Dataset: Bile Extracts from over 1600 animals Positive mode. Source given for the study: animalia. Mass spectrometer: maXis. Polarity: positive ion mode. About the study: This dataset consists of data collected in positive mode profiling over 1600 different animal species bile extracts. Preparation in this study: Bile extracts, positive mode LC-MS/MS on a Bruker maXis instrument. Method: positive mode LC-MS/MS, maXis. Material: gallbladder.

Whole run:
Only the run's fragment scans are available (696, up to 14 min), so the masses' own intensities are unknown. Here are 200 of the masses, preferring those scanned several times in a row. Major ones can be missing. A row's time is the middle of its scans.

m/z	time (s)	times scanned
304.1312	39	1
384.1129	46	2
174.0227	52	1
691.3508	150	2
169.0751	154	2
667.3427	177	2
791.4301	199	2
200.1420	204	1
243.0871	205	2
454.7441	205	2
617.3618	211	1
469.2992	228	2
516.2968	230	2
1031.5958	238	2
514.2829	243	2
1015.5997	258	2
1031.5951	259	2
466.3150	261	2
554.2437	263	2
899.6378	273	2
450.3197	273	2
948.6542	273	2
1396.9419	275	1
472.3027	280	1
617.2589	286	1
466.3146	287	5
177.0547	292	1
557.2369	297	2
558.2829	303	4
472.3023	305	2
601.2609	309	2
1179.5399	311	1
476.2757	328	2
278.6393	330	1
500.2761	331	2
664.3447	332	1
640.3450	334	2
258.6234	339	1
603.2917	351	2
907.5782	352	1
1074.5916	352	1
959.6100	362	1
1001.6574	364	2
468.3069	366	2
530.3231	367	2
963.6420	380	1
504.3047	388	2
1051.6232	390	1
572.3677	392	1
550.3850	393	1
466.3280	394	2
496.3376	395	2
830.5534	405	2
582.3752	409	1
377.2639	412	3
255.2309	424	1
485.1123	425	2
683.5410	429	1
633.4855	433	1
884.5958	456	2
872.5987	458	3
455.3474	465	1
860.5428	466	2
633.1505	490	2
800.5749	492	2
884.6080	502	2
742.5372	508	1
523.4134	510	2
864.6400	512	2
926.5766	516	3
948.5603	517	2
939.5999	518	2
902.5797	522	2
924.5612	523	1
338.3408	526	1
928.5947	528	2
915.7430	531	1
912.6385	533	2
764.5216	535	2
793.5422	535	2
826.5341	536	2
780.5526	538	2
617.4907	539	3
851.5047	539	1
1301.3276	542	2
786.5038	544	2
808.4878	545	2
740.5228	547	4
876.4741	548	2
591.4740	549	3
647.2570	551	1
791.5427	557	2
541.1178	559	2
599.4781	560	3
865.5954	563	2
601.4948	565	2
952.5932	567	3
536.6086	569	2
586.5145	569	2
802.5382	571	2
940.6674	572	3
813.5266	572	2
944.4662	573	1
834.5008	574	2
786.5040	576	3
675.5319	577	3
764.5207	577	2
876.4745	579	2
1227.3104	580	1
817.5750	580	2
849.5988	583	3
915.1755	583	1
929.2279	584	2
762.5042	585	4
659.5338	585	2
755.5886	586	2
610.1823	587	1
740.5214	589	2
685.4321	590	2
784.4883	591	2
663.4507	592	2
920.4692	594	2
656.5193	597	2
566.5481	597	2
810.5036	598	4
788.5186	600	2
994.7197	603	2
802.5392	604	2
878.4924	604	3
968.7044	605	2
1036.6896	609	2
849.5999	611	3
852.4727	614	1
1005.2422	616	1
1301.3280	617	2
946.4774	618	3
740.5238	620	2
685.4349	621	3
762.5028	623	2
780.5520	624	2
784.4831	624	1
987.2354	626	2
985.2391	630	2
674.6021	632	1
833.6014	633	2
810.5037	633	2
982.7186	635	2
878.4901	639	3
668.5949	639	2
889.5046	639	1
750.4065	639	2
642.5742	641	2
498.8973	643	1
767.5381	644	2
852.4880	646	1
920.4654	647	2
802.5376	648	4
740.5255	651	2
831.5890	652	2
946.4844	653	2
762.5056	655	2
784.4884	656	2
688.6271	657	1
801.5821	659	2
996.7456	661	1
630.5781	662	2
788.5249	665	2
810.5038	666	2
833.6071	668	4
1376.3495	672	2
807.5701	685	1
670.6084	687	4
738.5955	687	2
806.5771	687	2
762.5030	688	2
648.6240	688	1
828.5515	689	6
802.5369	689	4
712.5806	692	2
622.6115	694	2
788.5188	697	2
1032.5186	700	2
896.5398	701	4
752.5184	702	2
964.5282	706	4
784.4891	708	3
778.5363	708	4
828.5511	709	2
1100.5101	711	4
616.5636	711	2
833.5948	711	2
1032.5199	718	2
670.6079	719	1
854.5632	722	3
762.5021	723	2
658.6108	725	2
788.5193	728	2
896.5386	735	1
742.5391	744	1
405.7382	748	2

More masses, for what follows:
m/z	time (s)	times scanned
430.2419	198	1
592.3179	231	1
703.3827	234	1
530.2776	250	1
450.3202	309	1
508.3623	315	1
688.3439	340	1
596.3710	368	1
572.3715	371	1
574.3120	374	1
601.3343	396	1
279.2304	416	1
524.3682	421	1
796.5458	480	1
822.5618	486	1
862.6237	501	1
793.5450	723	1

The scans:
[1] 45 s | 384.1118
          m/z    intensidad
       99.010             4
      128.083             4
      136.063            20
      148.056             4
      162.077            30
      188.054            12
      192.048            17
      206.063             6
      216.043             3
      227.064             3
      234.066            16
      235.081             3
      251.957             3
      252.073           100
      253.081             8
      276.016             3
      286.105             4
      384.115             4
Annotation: [M+H]+, C14H17N5O8, O=C(O)CC(Nc1ncnc2c1ncn2C1OC(CO)C(O)C1O)C(=O)O, S-N6-succinyladenosine [level 2].
Assigned peaks:
  252.073 = C9H10N5O4+ (piece *n1cnc2c(NC(CC(=O)O)C(=O)O)ncnc21)
  384.115 = C14H18N5O8+ (precursor)

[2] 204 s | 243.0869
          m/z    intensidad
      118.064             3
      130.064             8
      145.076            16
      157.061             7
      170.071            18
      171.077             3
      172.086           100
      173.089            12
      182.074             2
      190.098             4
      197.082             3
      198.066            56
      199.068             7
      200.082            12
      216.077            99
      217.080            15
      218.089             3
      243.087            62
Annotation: lumichrome, C12H10N4O2, [M+H]+, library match (level 2). SMILES Cc1cc2nc3[nH]c(=O)[nH]c(=O)c3nc2cc1C. Class: Pteridines and derivatives.
Assigned peaks:
  118.064 = C8H8N+
  130.064 = C9H8N+
  145.076 = C9H9N2+ (C3H2N2O2 lost)
  170.071 = C10H8N3+ (C2H3NO2 lost)
  172.086 = C10H10N3+ (C2HNO2 lost)
  197.082 = C11H9N4+ (CH2O2 lost)
  198.066 = C11H8N3O+ (CH3NO lost)
  200.082 = C11H10N3O+ (HNCO lost)
  216.077 = C11H10N3O2+ (HCN lost)
  243.087 = C12H11N4O2+ (precursor)

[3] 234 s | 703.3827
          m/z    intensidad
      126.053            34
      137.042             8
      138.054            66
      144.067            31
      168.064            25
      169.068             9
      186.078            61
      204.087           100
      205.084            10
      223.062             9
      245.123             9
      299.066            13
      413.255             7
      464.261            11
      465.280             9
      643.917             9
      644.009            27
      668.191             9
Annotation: [M+H]+ of C34H58N2O11S; a weak lead is CC(=O)NC1C(OC2CCC3(C)C(C2)CC(O)C2C3CCC3(C)C(C(C)CCC(=O)NCCS(=O)(=O)O)CCC23)OC(CO)C(O)C1O or something close to it. Estimated probability 0.51. Likely class: Steroids and steroid derivatives.
Possible structures for C34H58N2O11S [M+H]+ (probability):
  CC(=O)NC1C(OC2CCC3(C)C(C2)CC(O)C2C3CCC3(C)C(C(C)CCC(=O)NCCS(=O)(=O)O)CCC23)OC(CO)C(O)C1O: 36%
  CC(=O)NC1C(OC2CCC3(C)C(CCC4C3CC(O)C3(C)C(C(C)CCC(=O)NCCS(=O)(=O)O)CCC43)C2)OC(CO)C(O)C1O: 10%
  CC(=O)NC1C(OC2CC3CC(O)CCC3(C)C3CCC4(C)C(C(C)CCC(=O)NCCS(=O)(=O)O)CCC4C23)OC(CO)C(O)C1O (in silico): 5%
  not listed: 49%
Assigned peaks:
  126.053 = C6H8NO2+
  137.042 = C8H9S+
  138.054 = C7H8NO2+
  168.064 = C8H10NO3+
  204.087 = C8H14NO5+
  205.084 = C12H13O3+
  464.261 = C25H38NO7+

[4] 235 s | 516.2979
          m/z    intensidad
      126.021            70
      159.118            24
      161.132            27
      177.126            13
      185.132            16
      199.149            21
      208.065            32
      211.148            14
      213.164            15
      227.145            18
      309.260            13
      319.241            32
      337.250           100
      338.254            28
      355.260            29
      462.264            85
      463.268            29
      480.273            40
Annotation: taurohyocholic acid, C26H45NO7S, [M+H]+, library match (level 2). SMILES CC(CCC(=O)NCCS(=O)(=O)O)C1CCC2C3C(O)C(O)C4CC(O)CCC4(C)C3CCC12C. Class: Lipids and lipid-like molecules / Steroids and steroid derivatives.
Assigned peaks:
  126.021 = C2H8NO3S+
  159.118 = C12H15+
  161.132 = C12H17+
  177.126 = C12H17O+
  185.132 = C14H17+
  208.065 = C7H14NO4S+ (piece *C(C)CCC(=O)NCCS(=O)(=O)O)
  211.148 = C16H19+
  213.164 = C16H21+
  309.260 = C20H37S+
  337.250 = C24H33O+
  355.260 = C24H35O2+
  462.264 = C26H40NO4S+ (3 H2O lost)
  480.273 = C26H42NO5S+ (2 H2O lost)

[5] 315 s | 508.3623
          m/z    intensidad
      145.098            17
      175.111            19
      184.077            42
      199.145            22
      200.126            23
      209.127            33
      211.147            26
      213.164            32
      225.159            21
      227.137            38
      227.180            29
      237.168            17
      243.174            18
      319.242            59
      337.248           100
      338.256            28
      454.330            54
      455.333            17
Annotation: Level 3: C29H49NO6 | [M+H]+ | Val-CA or isomer | CC(C)C(NC(=O)CCC(C)C1CCC2C3C(O)CC4CC(O)CCC4(C)C3CC(O)C12C)C(=O)O.
Assigned peaks:
  200.126 = C10H18NO3+
  211.147 = C16H19+
  213.164 = C16H21+
  227.180 = C17H23+
  237.168 = C11H25O5+
  243.174 = C17H23O+
  338.256 = C16H36NO6+
  454.330 = C29H44NO3+ (3 H2O lost)

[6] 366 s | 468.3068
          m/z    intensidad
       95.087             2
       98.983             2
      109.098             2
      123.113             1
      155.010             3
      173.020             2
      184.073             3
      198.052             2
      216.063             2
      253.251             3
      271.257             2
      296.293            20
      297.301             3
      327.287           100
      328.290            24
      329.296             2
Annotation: Lipid: LPE 17:0 (C22H46NO7P, [M+H]+). The spectrum gives chain length, not branching or attachment site.
Assigned peaks:
  296.293 = C19H38NO+
  327.287 = C20H39O3+

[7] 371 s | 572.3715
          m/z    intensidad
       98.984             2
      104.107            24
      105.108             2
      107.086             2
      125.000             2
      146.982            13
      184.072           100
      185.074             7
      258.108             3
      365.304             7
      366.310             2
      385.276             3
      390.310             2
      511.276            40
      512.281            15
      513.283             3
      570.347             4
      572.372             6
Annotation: Likely the lipid LPC 22:4 (C30H54NO7P, [M+H]+). Estimated probability 0.83.
Assigned peaks:
  104.107 = C5H14NO+
  365.304 = C23H41O3+
  572.372 = C30H55NO7P+ (precursor)

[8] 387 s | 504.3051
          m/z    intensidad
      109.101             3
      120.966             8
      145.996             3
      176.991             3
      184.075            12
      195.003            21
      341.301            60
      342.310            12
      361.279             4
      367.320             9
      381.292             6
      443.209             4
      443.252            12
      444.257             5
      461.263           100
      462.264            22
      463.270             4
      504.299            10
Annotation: Level 3: C23H48NO7P | [M+Na]+ | LPE 18:0 or isomer. The spectrum gives chain length, not branching or attachment site.
Assigned peaks:
  109.101 = C8H13+
  145.996 = C2H6NNaO3P+
  176.991 = C3H7NaO5P+
  341.301 = C21H41O3+
  443.252 = C21H41NaO6P+ (C2H7NO lost)
  461.263 = C21H43NaO7P+ (C2H5N lost)
  504.299 = C23H48NNaO7P+ (precursor)

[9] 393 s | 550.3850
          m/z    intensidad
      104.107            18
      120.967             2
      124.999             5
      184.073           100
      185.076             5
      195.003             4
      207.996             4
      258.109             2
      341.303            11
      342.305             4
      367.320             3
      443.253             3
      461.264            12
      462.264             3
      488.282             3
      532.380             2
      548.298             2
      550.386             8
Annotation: [M+H]+ of LPC 20:1, C28H56NO7P (rule-based lipid annotation).
Assigned peaks:
  104.107 = C5H14NO+
  124.999 = C2H6O4P+
  341.303 = C21H41O3+
  550.386 = C28H57NO7P+ (precursor)

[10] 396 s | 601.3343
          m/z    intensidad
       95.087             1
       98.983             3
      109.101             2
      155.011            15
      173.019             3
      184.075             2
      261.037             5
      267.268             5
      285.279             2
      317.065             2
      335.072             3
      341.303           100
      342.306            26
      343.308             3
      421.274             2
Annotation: Likely the lipid LPI 18:0 (C27H53O12P, [M+H]+). Estimated probability 0.78.
Assigned peaks:
  267.268 = C18H35O+
  341.303 = C21H41O3+

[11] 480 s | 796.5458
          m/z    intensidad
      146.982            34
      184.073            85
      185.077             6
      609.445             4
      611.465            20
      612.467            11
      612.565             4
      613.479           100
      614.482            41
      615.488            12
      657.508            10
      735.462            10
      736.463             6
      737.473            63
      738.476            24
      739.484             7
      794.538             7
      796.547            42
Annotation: A weak lead: PC 34:2;O, C42H80NO9P, [M+Na]+. Estimated probability 0.61.
Assigned peaks:
  146.982 = C2H5NaO4P+
  737.473 = C39H71NaO9P+ (C3H9N lost)
  739.484 = C39H73NaO9P+ (C3H7N lost)
  796.547 = C42H80NNaO9P+ (precursor)

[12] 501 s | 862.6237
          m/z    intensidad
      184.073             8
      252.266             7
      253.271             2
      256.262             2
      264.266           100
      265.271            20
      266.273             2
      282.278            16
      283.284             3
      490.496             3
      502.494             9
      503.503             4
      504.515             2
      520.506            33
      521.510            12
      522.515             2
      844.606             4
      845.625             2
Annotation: C46H87NO13, seen as [M+H]+: Hex2Cer 18:1;O2/16:0. Belongs to dihexosylceramide.
Assigned peaks:
  252.266 = C17H34N+
  256.262 = C16H34NO+
  264.266 = C18H34N+
  282.278 = C18H36NO+
  490.496 = C33H64NO+
  504.515 = C34H66NO+
  520.506 = C34H66NO2+

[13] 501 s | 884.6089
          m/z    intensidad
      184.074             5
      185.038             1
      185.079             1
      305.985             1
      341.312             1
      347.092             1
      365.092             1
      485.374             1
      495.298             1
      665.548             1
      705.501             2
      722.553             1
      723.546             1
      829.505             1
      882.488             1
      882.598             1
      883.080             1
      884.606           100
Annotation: Comes out with scan 12, and together they fit one molecule, C46H87NO13, as [M+H]+ there and [M+Na]+ here. From this scan alone: [M+H]+ of PC 44:9, C52H86NO8P (rule-based lipid annotation). Only the total of carbons and double bonds is known.

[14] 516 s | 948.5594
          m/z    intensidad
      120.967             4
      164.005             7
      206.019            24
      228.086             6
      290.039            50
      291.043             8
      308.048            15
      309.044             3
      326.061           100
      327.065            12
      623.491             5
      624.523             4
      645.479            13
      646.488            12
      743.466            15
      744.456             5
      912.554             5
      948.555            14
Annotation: [M+Na]+ of C49H84NO13P; a weak lead is CCC=CCC=CCC=CCC=CCC=CCC=CCCC(=O)OC(COC(=O)CCCCCCCCCCCCCCC)COP(=O)(O)OCCNCC1(O)OCC(O)C(O)C1O or something close to it. Estimated probability 0.51. Likely class: Glycerophospholipids.
Possible structures for C49H84NO13P [M+Na]+ (probability):
  CCC=CCC=CCC=CCC=CCC=CCC=CCCC(=O)OC(COC(=O)CCCCCCCCCCCCCCC)COP(=O)(O)OCCNCC1(O)OCC(O)C(O)C1O: 46%
  CCCCCC=CCC=CCC=CCC=CCCCC(=O)OC(COC(=O)CCCCCCCC=CCC=CCCCCC)COP(=O)(O)OCCNCC1(O)OCC(O)C(O)C1O: 7%
  not listed: 47%

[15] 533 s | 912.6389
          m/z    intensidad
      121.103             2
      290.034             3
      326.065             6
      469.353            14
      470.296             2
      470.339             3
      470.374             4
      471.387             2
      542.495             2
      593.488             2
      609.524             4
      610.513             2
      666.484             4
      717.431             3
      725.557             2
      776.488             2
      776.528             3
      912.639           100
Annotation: A weak lead: Hex2Cer 36:1;O2, C48H91NO13, [M+Na]+. Another ion of the same compound would help confirm this. Estimated probability 0.66.
Assigned peaks:
  290.034 = C6H12NO12+
  609.524 = C39H70NaO3+
  610.513 = C38H69NNaO3+
  717.431 = C35H66NaO13+
  912.639 = C48H91NNaO13+ (precursor)

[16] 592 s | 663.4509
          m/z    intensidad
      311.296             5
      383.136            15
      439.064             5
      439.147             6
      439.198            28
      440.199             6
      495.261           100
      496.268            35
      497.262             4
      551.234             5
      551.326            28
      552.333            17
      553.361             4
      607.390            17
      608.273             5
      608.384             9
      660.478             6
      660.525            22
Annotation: [M+H]+ of C42H63O4P, probably Tris(2,4-di-tert-butylphenyl)phosphate, CC(C)(C)c1ccc(OP(=O)(Oc2ccc(C(C)(C)C)cc2C(C)(C)C)Oc2ccc(C(C)(C)C)cc2C(C)(C)C)c(C(C)(C)C)c1. Estimated probability 0.81. Likely class: Organic phosphoric acids and derivatives.
Possible structures for C42H63O4P [M+H]+ (probability):
  Tris(2,4-di-tert-butylphenyl)phosphate, CC(C)(C)c1ccc(OP(=O)(Oc2ccc(C(C)(C)C)cc2C(C)(C)C)Oc2ccc(C(C)(C)C)cc2C(C)(C)C)c(C(C)(C)C)c1: 81%
  not listed: 19%
Assigned peaks:
  383.136 = C22H24O4P+
  439.198 = C26H32O4P+
  495.261 = C30H40O4P+
  551.326 = C34H48O4P+
  607.390 = C38H56O4P+ (C4H8 lost)

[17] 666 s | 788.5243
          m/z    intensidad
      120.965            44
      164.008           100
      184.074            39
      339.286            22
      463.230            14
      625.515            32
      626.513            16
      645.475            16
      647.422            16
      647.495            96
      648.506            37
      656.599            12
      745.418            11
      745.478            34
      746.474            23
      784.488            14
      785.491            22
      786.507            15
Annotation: A weak lead: PE 38:5, C43H76NO8P, [M+Na]+. This scan alone may not settle the call. Estimated probability 0.61.
Assigned peaks:
  164.008 = C2H8NNaO4P+
  647.422 = C41H60O4P+
  745.478 = C41H71NaO8P+ (C2H5N lost)
  746.474 = C40H70NNaO8P+ (C3H6 lost)

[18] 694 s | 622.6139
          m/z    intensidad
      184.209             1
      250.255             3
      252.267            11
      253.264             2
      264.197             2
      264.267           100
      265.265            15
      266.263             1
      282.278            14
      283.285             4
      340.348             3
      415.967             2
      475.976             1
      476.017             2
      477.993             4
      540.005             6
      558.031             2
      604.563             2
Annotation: The fragments point to ceramide: Cer 18:1;O2/22:0, C40H79NO3, [M+H]+.
Assigned peaks:
  252.267 = C17H34N+
  264.267 = C18H34N+
  282.278 = C18H36NO+

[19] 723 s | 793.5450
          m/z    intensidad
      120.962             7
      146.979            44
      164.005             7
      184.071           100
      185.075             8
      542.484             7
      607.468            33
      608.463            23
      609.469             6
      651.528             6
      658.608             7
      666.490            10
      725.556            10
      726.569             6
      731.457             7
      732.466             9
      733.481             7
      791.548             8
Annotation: A weak lead: PC 36:7, C44H74NO8P, [M+NH4]+. Estimated probability 0.59.

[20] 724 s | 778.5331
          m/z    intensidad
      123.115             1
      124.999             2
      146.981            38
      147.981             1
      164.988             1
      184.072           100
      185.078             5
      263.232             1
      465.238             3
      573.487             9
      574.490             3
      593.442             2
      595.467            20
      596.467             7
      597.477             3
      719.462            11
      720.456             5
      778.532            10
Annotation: [M+H]+ of PC 36:6, C44H76NO8P. Estimated probability 0.98.
Assigned peaks:
  573.487 = C37H65O4+
  719.462 = C41H68O8P+ (C3H9N lost)
  720.456 = C40H67NO8P+ (C4H10 lost)
  778.532 = C44H77NO8P+ (precursor)

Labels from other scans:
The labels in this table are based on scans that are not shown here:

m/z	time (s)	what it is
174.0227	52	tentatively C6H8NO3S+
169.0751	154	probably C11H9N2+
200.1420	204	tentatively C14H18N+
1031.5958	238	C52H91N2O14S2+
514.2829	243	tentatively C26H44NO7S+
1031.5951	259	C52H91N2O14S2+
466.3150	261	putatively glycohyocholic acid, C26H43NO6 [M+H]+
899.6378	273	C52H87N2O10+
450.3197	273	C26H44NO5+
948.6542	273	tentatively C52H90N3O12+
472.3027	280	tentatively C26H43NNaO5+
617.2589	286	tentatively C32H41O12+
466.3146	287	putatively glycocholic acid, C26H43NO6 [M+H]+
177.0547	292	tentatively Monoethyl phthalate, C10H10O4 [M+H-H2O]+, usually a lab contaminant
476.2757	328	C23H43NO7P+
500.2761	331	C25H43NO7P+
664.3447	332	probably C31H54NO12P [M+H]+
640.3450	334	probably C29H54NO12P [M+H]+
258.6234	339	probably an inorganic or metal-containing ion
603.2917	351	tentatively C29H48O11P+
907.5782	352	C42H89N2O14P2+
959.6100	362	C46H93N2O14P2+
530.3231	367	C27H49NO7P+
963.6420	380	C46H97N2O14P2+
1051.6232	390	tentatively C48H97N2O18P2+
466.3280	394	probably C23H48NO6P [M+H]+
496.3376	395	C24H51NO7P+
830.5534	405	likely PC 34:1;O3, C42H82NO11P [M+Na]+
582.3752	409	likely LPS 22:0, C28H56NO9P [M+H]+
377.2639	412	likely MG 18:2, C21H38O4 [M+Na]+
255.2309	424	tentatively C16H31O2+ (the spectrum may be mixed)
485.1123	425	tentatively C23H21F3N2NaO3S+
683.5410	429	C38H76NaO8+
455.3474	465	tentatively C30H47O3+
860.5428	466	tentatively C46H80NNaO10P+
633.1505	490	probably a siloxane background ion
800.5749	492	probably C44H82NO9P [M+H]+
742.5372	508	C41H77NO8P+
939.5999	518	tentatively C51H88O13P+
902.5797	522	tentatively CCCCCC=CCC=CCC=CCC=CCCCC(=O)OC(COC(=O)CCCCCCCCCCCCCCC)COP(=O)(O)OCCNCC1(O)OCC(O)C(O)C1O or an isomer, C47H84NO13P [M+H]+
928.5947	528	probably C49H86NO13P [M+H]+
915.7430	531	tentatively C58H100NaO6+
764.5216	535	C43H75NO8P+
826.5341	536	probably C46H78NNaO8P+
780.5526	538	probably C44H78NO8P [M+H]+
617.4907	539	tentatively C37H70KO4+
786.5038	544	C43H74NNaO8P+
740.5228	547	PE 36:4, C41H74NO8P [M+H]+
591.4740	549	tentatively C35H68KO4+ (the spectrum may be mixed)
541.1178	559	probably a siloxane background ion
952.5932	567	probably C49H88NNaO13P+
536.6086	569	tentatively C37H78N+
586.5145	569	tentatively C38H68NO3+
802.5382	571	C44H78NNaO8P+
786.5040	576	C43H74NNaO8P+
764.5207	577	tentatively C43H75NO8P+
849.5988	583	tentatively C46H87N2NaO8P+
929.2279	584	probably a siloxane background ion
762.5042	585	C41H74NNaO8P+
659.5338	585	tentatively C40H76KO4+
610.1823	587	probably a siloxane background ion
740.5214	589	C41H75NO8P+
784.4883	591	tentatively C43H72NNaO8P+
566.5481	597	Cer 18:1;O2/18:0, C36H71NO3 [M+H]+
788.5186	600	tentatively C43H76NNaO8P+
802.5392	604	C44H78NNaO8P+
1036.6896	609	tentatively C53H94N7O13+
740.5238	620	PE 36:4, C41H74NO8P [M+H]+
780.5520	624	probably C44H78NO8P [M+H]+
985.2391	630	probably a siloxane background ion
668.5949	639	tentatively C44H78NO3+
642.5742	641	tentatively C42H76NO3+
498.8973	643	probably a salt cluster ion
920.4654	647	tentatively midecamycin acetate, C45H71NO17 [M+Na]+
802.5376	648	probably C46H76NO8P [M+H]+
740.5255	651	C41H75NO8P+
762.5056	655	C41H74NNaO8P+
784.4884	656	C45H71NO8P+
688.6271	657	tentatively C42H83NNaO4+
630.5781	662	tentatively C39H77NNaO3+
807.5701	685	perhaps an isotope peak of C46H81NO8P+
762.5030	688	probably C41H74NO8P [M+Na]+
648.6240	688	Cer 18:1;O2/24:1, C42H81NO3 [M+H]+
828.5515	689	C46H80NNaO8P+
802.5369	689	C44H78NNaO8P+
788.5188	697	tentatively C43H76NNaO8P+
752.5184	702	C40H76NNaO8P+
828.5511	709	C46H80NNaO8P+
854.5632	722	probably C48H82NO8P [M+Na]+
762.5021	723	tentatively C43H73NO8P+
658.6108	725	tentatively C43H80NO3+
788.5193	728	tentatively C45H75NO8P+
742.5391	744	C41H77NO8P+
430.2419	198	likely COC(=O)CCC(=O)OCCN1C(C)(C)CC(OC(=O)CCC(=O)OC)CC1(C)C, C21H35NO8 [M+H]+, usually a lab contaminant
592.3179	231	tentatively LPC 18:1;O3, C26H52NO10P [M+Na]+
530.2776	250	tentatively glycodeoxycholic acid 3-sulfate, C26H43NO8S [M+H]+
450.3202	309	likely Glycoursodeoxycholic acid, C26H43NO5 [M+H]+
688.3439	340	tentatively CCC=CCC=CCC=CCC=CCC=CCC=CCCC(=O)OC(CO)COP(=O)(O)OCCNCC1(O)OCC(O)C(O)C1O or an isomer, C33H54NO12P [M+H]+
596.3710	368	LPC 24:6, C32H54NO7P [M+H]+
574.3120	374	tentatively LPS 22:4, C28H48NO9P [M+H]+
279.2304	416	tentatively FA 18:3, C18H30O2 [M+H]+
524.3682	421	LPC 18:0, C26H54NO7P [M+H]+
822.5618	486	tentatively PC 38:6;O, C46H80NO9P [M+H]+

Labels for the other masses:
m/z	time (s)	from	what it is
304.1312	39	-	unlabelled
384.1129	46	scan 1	putatively S-N6-succinyladenosine, C14H17N5O8 [M+H]+
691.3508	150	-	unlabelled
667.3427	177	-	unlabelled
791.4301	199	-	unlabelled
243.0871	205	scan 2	putatively lumichrome, C12H10N4O2 [M+H]+
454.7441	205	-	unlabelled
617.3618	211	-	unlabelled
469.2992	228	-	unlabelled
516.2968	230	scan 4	putatively taurohyocholic acid, C26H45NO7S [M+H]+
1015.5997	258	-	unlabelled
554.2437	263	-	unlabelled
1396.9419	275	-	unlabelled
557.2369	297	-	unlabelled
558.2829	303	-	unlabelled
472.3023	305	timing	probably [M+Na]+ of the molecule that gives 450.3202 (likely Glycoursodeoxycholic acid)
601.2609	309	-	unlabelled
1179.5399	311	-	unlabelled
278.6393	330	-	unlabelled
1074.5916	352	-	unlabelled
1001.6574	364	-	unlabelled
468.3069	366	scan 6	LPE 17:0, C22H46NO7P [M+H]+
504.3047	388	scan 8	tentatively LPE 18:0 or an isomer, C23H48NO7P [M+Na]+
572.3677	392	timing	probably [M+Na]+ of the molecule that gives 550.3850 (LPC 20:1)
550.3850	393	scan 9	LPC 20:1, C28H56NO7P [M+H]+
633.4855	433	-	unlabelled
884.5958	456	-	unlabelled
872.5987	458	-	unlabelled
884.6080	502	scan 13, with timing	PC 44:9, C52H86NO8P [M+H]+, though it may just be [M+Na]+ of the molecule that gives 862.6237 (putatively Hex2Cer 18:1;O2/16:0)
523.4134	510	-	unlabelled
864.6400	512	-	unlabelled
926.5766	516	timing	probably [M+H]+ of the molecule that gives 948.5603 (C49H84NO13P)
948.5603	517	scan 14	tentatively CCC=CCC=CCC=CCC=CCC=CCC=CCCC(=O)OC(COC(=O)CCCCCCCCCCCCCCC)COP(=O)(O)OCCNCC1(O)OCC(O)C(O)C1O or an isomer, C49H84NO13P [M+Na]+
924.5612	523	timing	probably [M+Na]+ of the molecule that gives 902.5797 (C47H84NO13P)
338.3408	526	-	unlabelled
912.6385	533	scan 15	tentatively Hex2Cer 36:1;O2, C48H91NO13 [M+Na]+
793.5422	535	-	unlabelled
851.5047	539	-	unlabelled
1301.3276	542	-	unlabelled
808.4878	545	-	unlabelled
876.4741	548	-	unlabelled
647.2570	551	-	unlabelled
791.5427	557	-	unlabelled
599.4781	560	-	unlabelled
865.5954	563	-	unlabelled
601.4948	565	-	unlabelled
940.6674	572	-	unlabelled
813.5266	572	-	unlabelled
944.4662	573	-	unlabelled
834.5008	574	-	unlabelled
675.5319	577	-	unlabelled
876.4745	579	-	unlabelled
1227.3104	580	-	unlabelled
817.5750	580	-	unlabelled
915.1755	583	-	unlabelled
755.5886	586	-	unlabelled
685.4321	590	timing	probably [M+Na]+ of the molecule that gives 663.4507 (likely Tris(2,4-di-tert-butylphenyl)phosphate), usually a lab contaminant
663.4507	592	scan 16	likely Tris(2,4-di-tert-butylphenyl)phosphate, C42H63O4P [M+H]+, usually a lab contaminant
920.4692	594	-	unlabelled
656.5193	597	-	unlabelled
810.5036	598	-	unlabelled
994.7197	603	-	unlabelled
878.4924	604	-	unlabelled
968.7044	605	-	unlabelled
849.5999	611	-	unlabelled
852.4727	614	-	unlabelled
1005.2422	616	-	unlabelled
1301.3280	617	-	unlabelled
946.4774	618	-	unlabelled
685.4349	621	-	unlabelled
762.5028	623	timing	probably [M+Na]+ of the molecule that gives 740.5238 (PE 36:4)
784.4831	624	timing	probably [M+2Na-H]+ of the molecule that gives 740.5238 (PE 36:4)
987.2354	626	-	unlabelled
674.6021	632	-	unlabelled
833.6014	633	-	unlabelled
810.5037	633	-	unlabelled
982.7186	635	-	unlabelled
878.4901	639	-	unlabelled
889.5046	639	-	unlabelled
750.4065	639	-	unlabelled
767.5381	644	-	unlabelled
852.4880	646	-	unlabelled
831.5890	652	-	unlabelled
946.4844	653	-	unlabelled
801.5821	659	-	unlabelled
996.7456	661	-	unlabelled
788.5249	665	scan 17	tentatively PE 38:5, C43H76NO8P [M+Na]+
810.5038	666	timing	probably [M+2Na-H]+ of the molecule that gives 788.5249 (tentatively PE 38:5)
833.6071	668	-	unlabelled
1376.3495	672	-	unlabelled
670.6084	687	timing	probably [M+Na]+ of the molecule that gives 648.6240 (Cer 18:1;O2/24:1)
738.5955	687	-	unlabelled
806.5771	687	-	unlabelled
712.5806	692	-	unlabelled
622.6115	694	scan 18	Cer 18:1;O2/22:0, C40H79NO3 [M+H]+
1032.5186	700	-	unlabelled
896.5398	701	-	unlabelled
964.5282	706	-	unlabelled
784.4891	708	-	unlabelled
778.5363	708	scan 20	PC 36:6, C44H76NO8P [M+H]+
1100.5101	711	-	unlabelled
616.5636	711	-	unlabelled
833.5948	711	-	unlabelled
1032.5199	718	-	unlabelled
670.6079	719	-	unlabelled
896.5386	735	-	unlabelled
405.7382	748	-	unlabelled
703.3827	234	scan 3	tentatively CC(=O)NC1C(OC2CCC3(C)C(C2)CC(O)C2C3CCC3(C)C(C(C)CCC(=O)NCCS(=O)(=O)O)CCC23)OC(CO)C(O)C1O or an isomer, C34H58N2O11S [M+H]+
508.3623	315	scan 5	tentatively Val-CA or an isomer, C29H49NO6 [M+H]+
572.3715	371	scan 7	likely LPC 22:4, C30H54NO7P [M+H]+
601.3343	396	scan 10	likely LPI 18:0, C27H53O12P [M+H]+
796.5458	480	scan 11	tentatively PC 34:2;O, C42H80NO9P [M+Na]+
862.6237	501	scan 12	putatively Hex2Cer 18:1;O2/16:0, C46H87NO13 [M+H]+
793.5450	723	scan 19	tentatively PC 36:7, C44H74NO8P [M+NH4]+

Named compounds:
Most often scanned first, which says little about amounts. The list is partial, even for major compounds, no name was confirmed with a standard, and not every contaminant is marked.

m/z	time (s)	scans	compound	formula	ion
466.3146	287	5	putatively glycocholic acid	C26H43NO6	[M+H]+
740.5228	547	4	PE 36:4	C41H74NO8P	[M+H]+
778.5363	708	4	PC 36:6	C44H76NO8P	[M+H]+
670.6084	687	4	Cer 18:1;O2/24:1	C42H81NO3	probably [M+Na]+
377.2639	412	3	likely MG 18:2	C21H38O4	[M+Na]+
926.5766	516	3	tentatively CCC=CCC=CCC=CCC=CCC=CCC=CCCC(=O)OC(COC(=O)CCCCCCCCCCCCCCC)COP(=O)(O)OCCNCC1(O)OCC(O)C(O)C1O or an isomer	C49H84NO13P	probably [M+H]+
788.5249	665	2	tentatively PE 38:5	C43H76NO8P	[M+Na]+
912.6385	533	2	tentatively Hex2Cer 36:1;O2	C48H91NO13	[M+Na]+
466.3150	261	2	putatively glycohyocholic acid	C26H43NO6	[M+H]+
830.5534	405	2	likely PC 34:1;O3	C42H82NO11P	[M+Na]+
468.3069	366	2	LPE 17:0	C22H46NO7P	[M+H]+
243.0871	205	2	putatively lumichrome	C12H10N4O2	[M+H]+
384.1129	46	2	putatively S-N6-succinyladenosine	C14H17N5O8	[M+H]+
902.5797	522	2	tentatively CCCCCC=CCC=CCC=CCC=CCCCC(=O)OC(COC(=O)CCCCCCCCCCCCCCC)COP(=O)(O)OCCNCC1(O)OCC(O)C(O)C1O or an isomer	C47H84NO13P	[M+H]+
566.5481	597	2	Cer 18:1;O2/18:0	C36H71NO3	[M+H]+
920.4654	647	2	tentatively midecamycin acetate	C45H71NO17	[M+Na]+
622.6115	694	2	Cer 18:1;O2/22:0	C40H79NO3	[M+H]+
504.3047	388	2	tentatively LPE 18:0 or an isomer	C23H48NO7P	[M+Na]+
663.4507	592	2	likely Tris(2,4-di-tert-butylphenyl)phosphate, usually a lab contaminant	C42H63O4P	[M+H]+
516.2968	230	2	putatively taurohyocholic acid	C26H45NO7S	[M+H]+
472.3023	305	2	likely Glycoursodeoxycholic acid	C26H43NO5	probably [M+Na]+
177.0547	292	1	tentatively Monoethyl phthalate, usually a lab contaminant	C10H10O4	[M+H-H2O]+
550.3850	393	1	LPC 20:1	C28H56NO7P	[M+H]+
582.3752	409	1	likely LPS 22:0	C28H56NO9P	[M+H]+
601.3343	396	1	likely LPI 18:0	C27H53O12P	[M+H]+
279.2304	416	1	tentatively FA 18:3	C18H30O2	[M+H]+
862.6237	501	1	putatively Hex2Cer 18:1;O2/16:0	C46H87NO13	[M+H]+
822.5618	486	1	tentatively PC 38:6;O	C46H80NO9P	[M+H]+
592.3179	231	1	tentatively LPC 18:1;O3	C26H52NO10P	[M+Na]+
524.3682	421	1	LPC 18:0	C26H54NO7P	[M+H]+
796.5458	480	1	tentatively PC 34:2;O	C42H80NO9P	[M+Na]+
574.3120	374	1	tentatively LPS 22:4	C28H48NO9P	[M+H]+
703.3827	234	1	tentatively CC(=O)NC1C(OC2CCC3(C)C(C2)CC(O)C2C3CCC3(C)C(C(C)CCC(=O)NCCS(=O)(=O)O)CCC23)OC(CO)C(O)C1O or an isomer	C34H58N2O11S	[M+H]+
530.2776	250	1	tentatively glycodeoxycholic acid 3-sulfate	C26H43NO8S	[M+H]+
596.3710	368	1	LPC 24:6	C32H54NO7P	[M+H]+
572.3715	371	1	likely LPC 22:4	C30H54NO7P	[M+H]+
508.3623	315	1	tentatively Val-CA or an isomer	C29H49NO6	[M+H]+
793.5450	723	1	tentatively PC 36:7	C44H74NO8P	[M+NH4]+
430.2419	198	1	likely COC(=O)CCC(=O)OCCN1C(C)(C)CC(OC(=O)CCC(=O)OC)CC1(C)C, usually a lab contaminant	C21H35NO8	[M+H]+
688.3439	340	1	tentatively CCC=CCC=CCC=CCC=CCC=CCC=CCCC(=O)OC(CO)COP(=O)(O)OCCNCC1(O)OCC(O)C(O)C1O or an isomer	C33H54NO12P	[M+H]+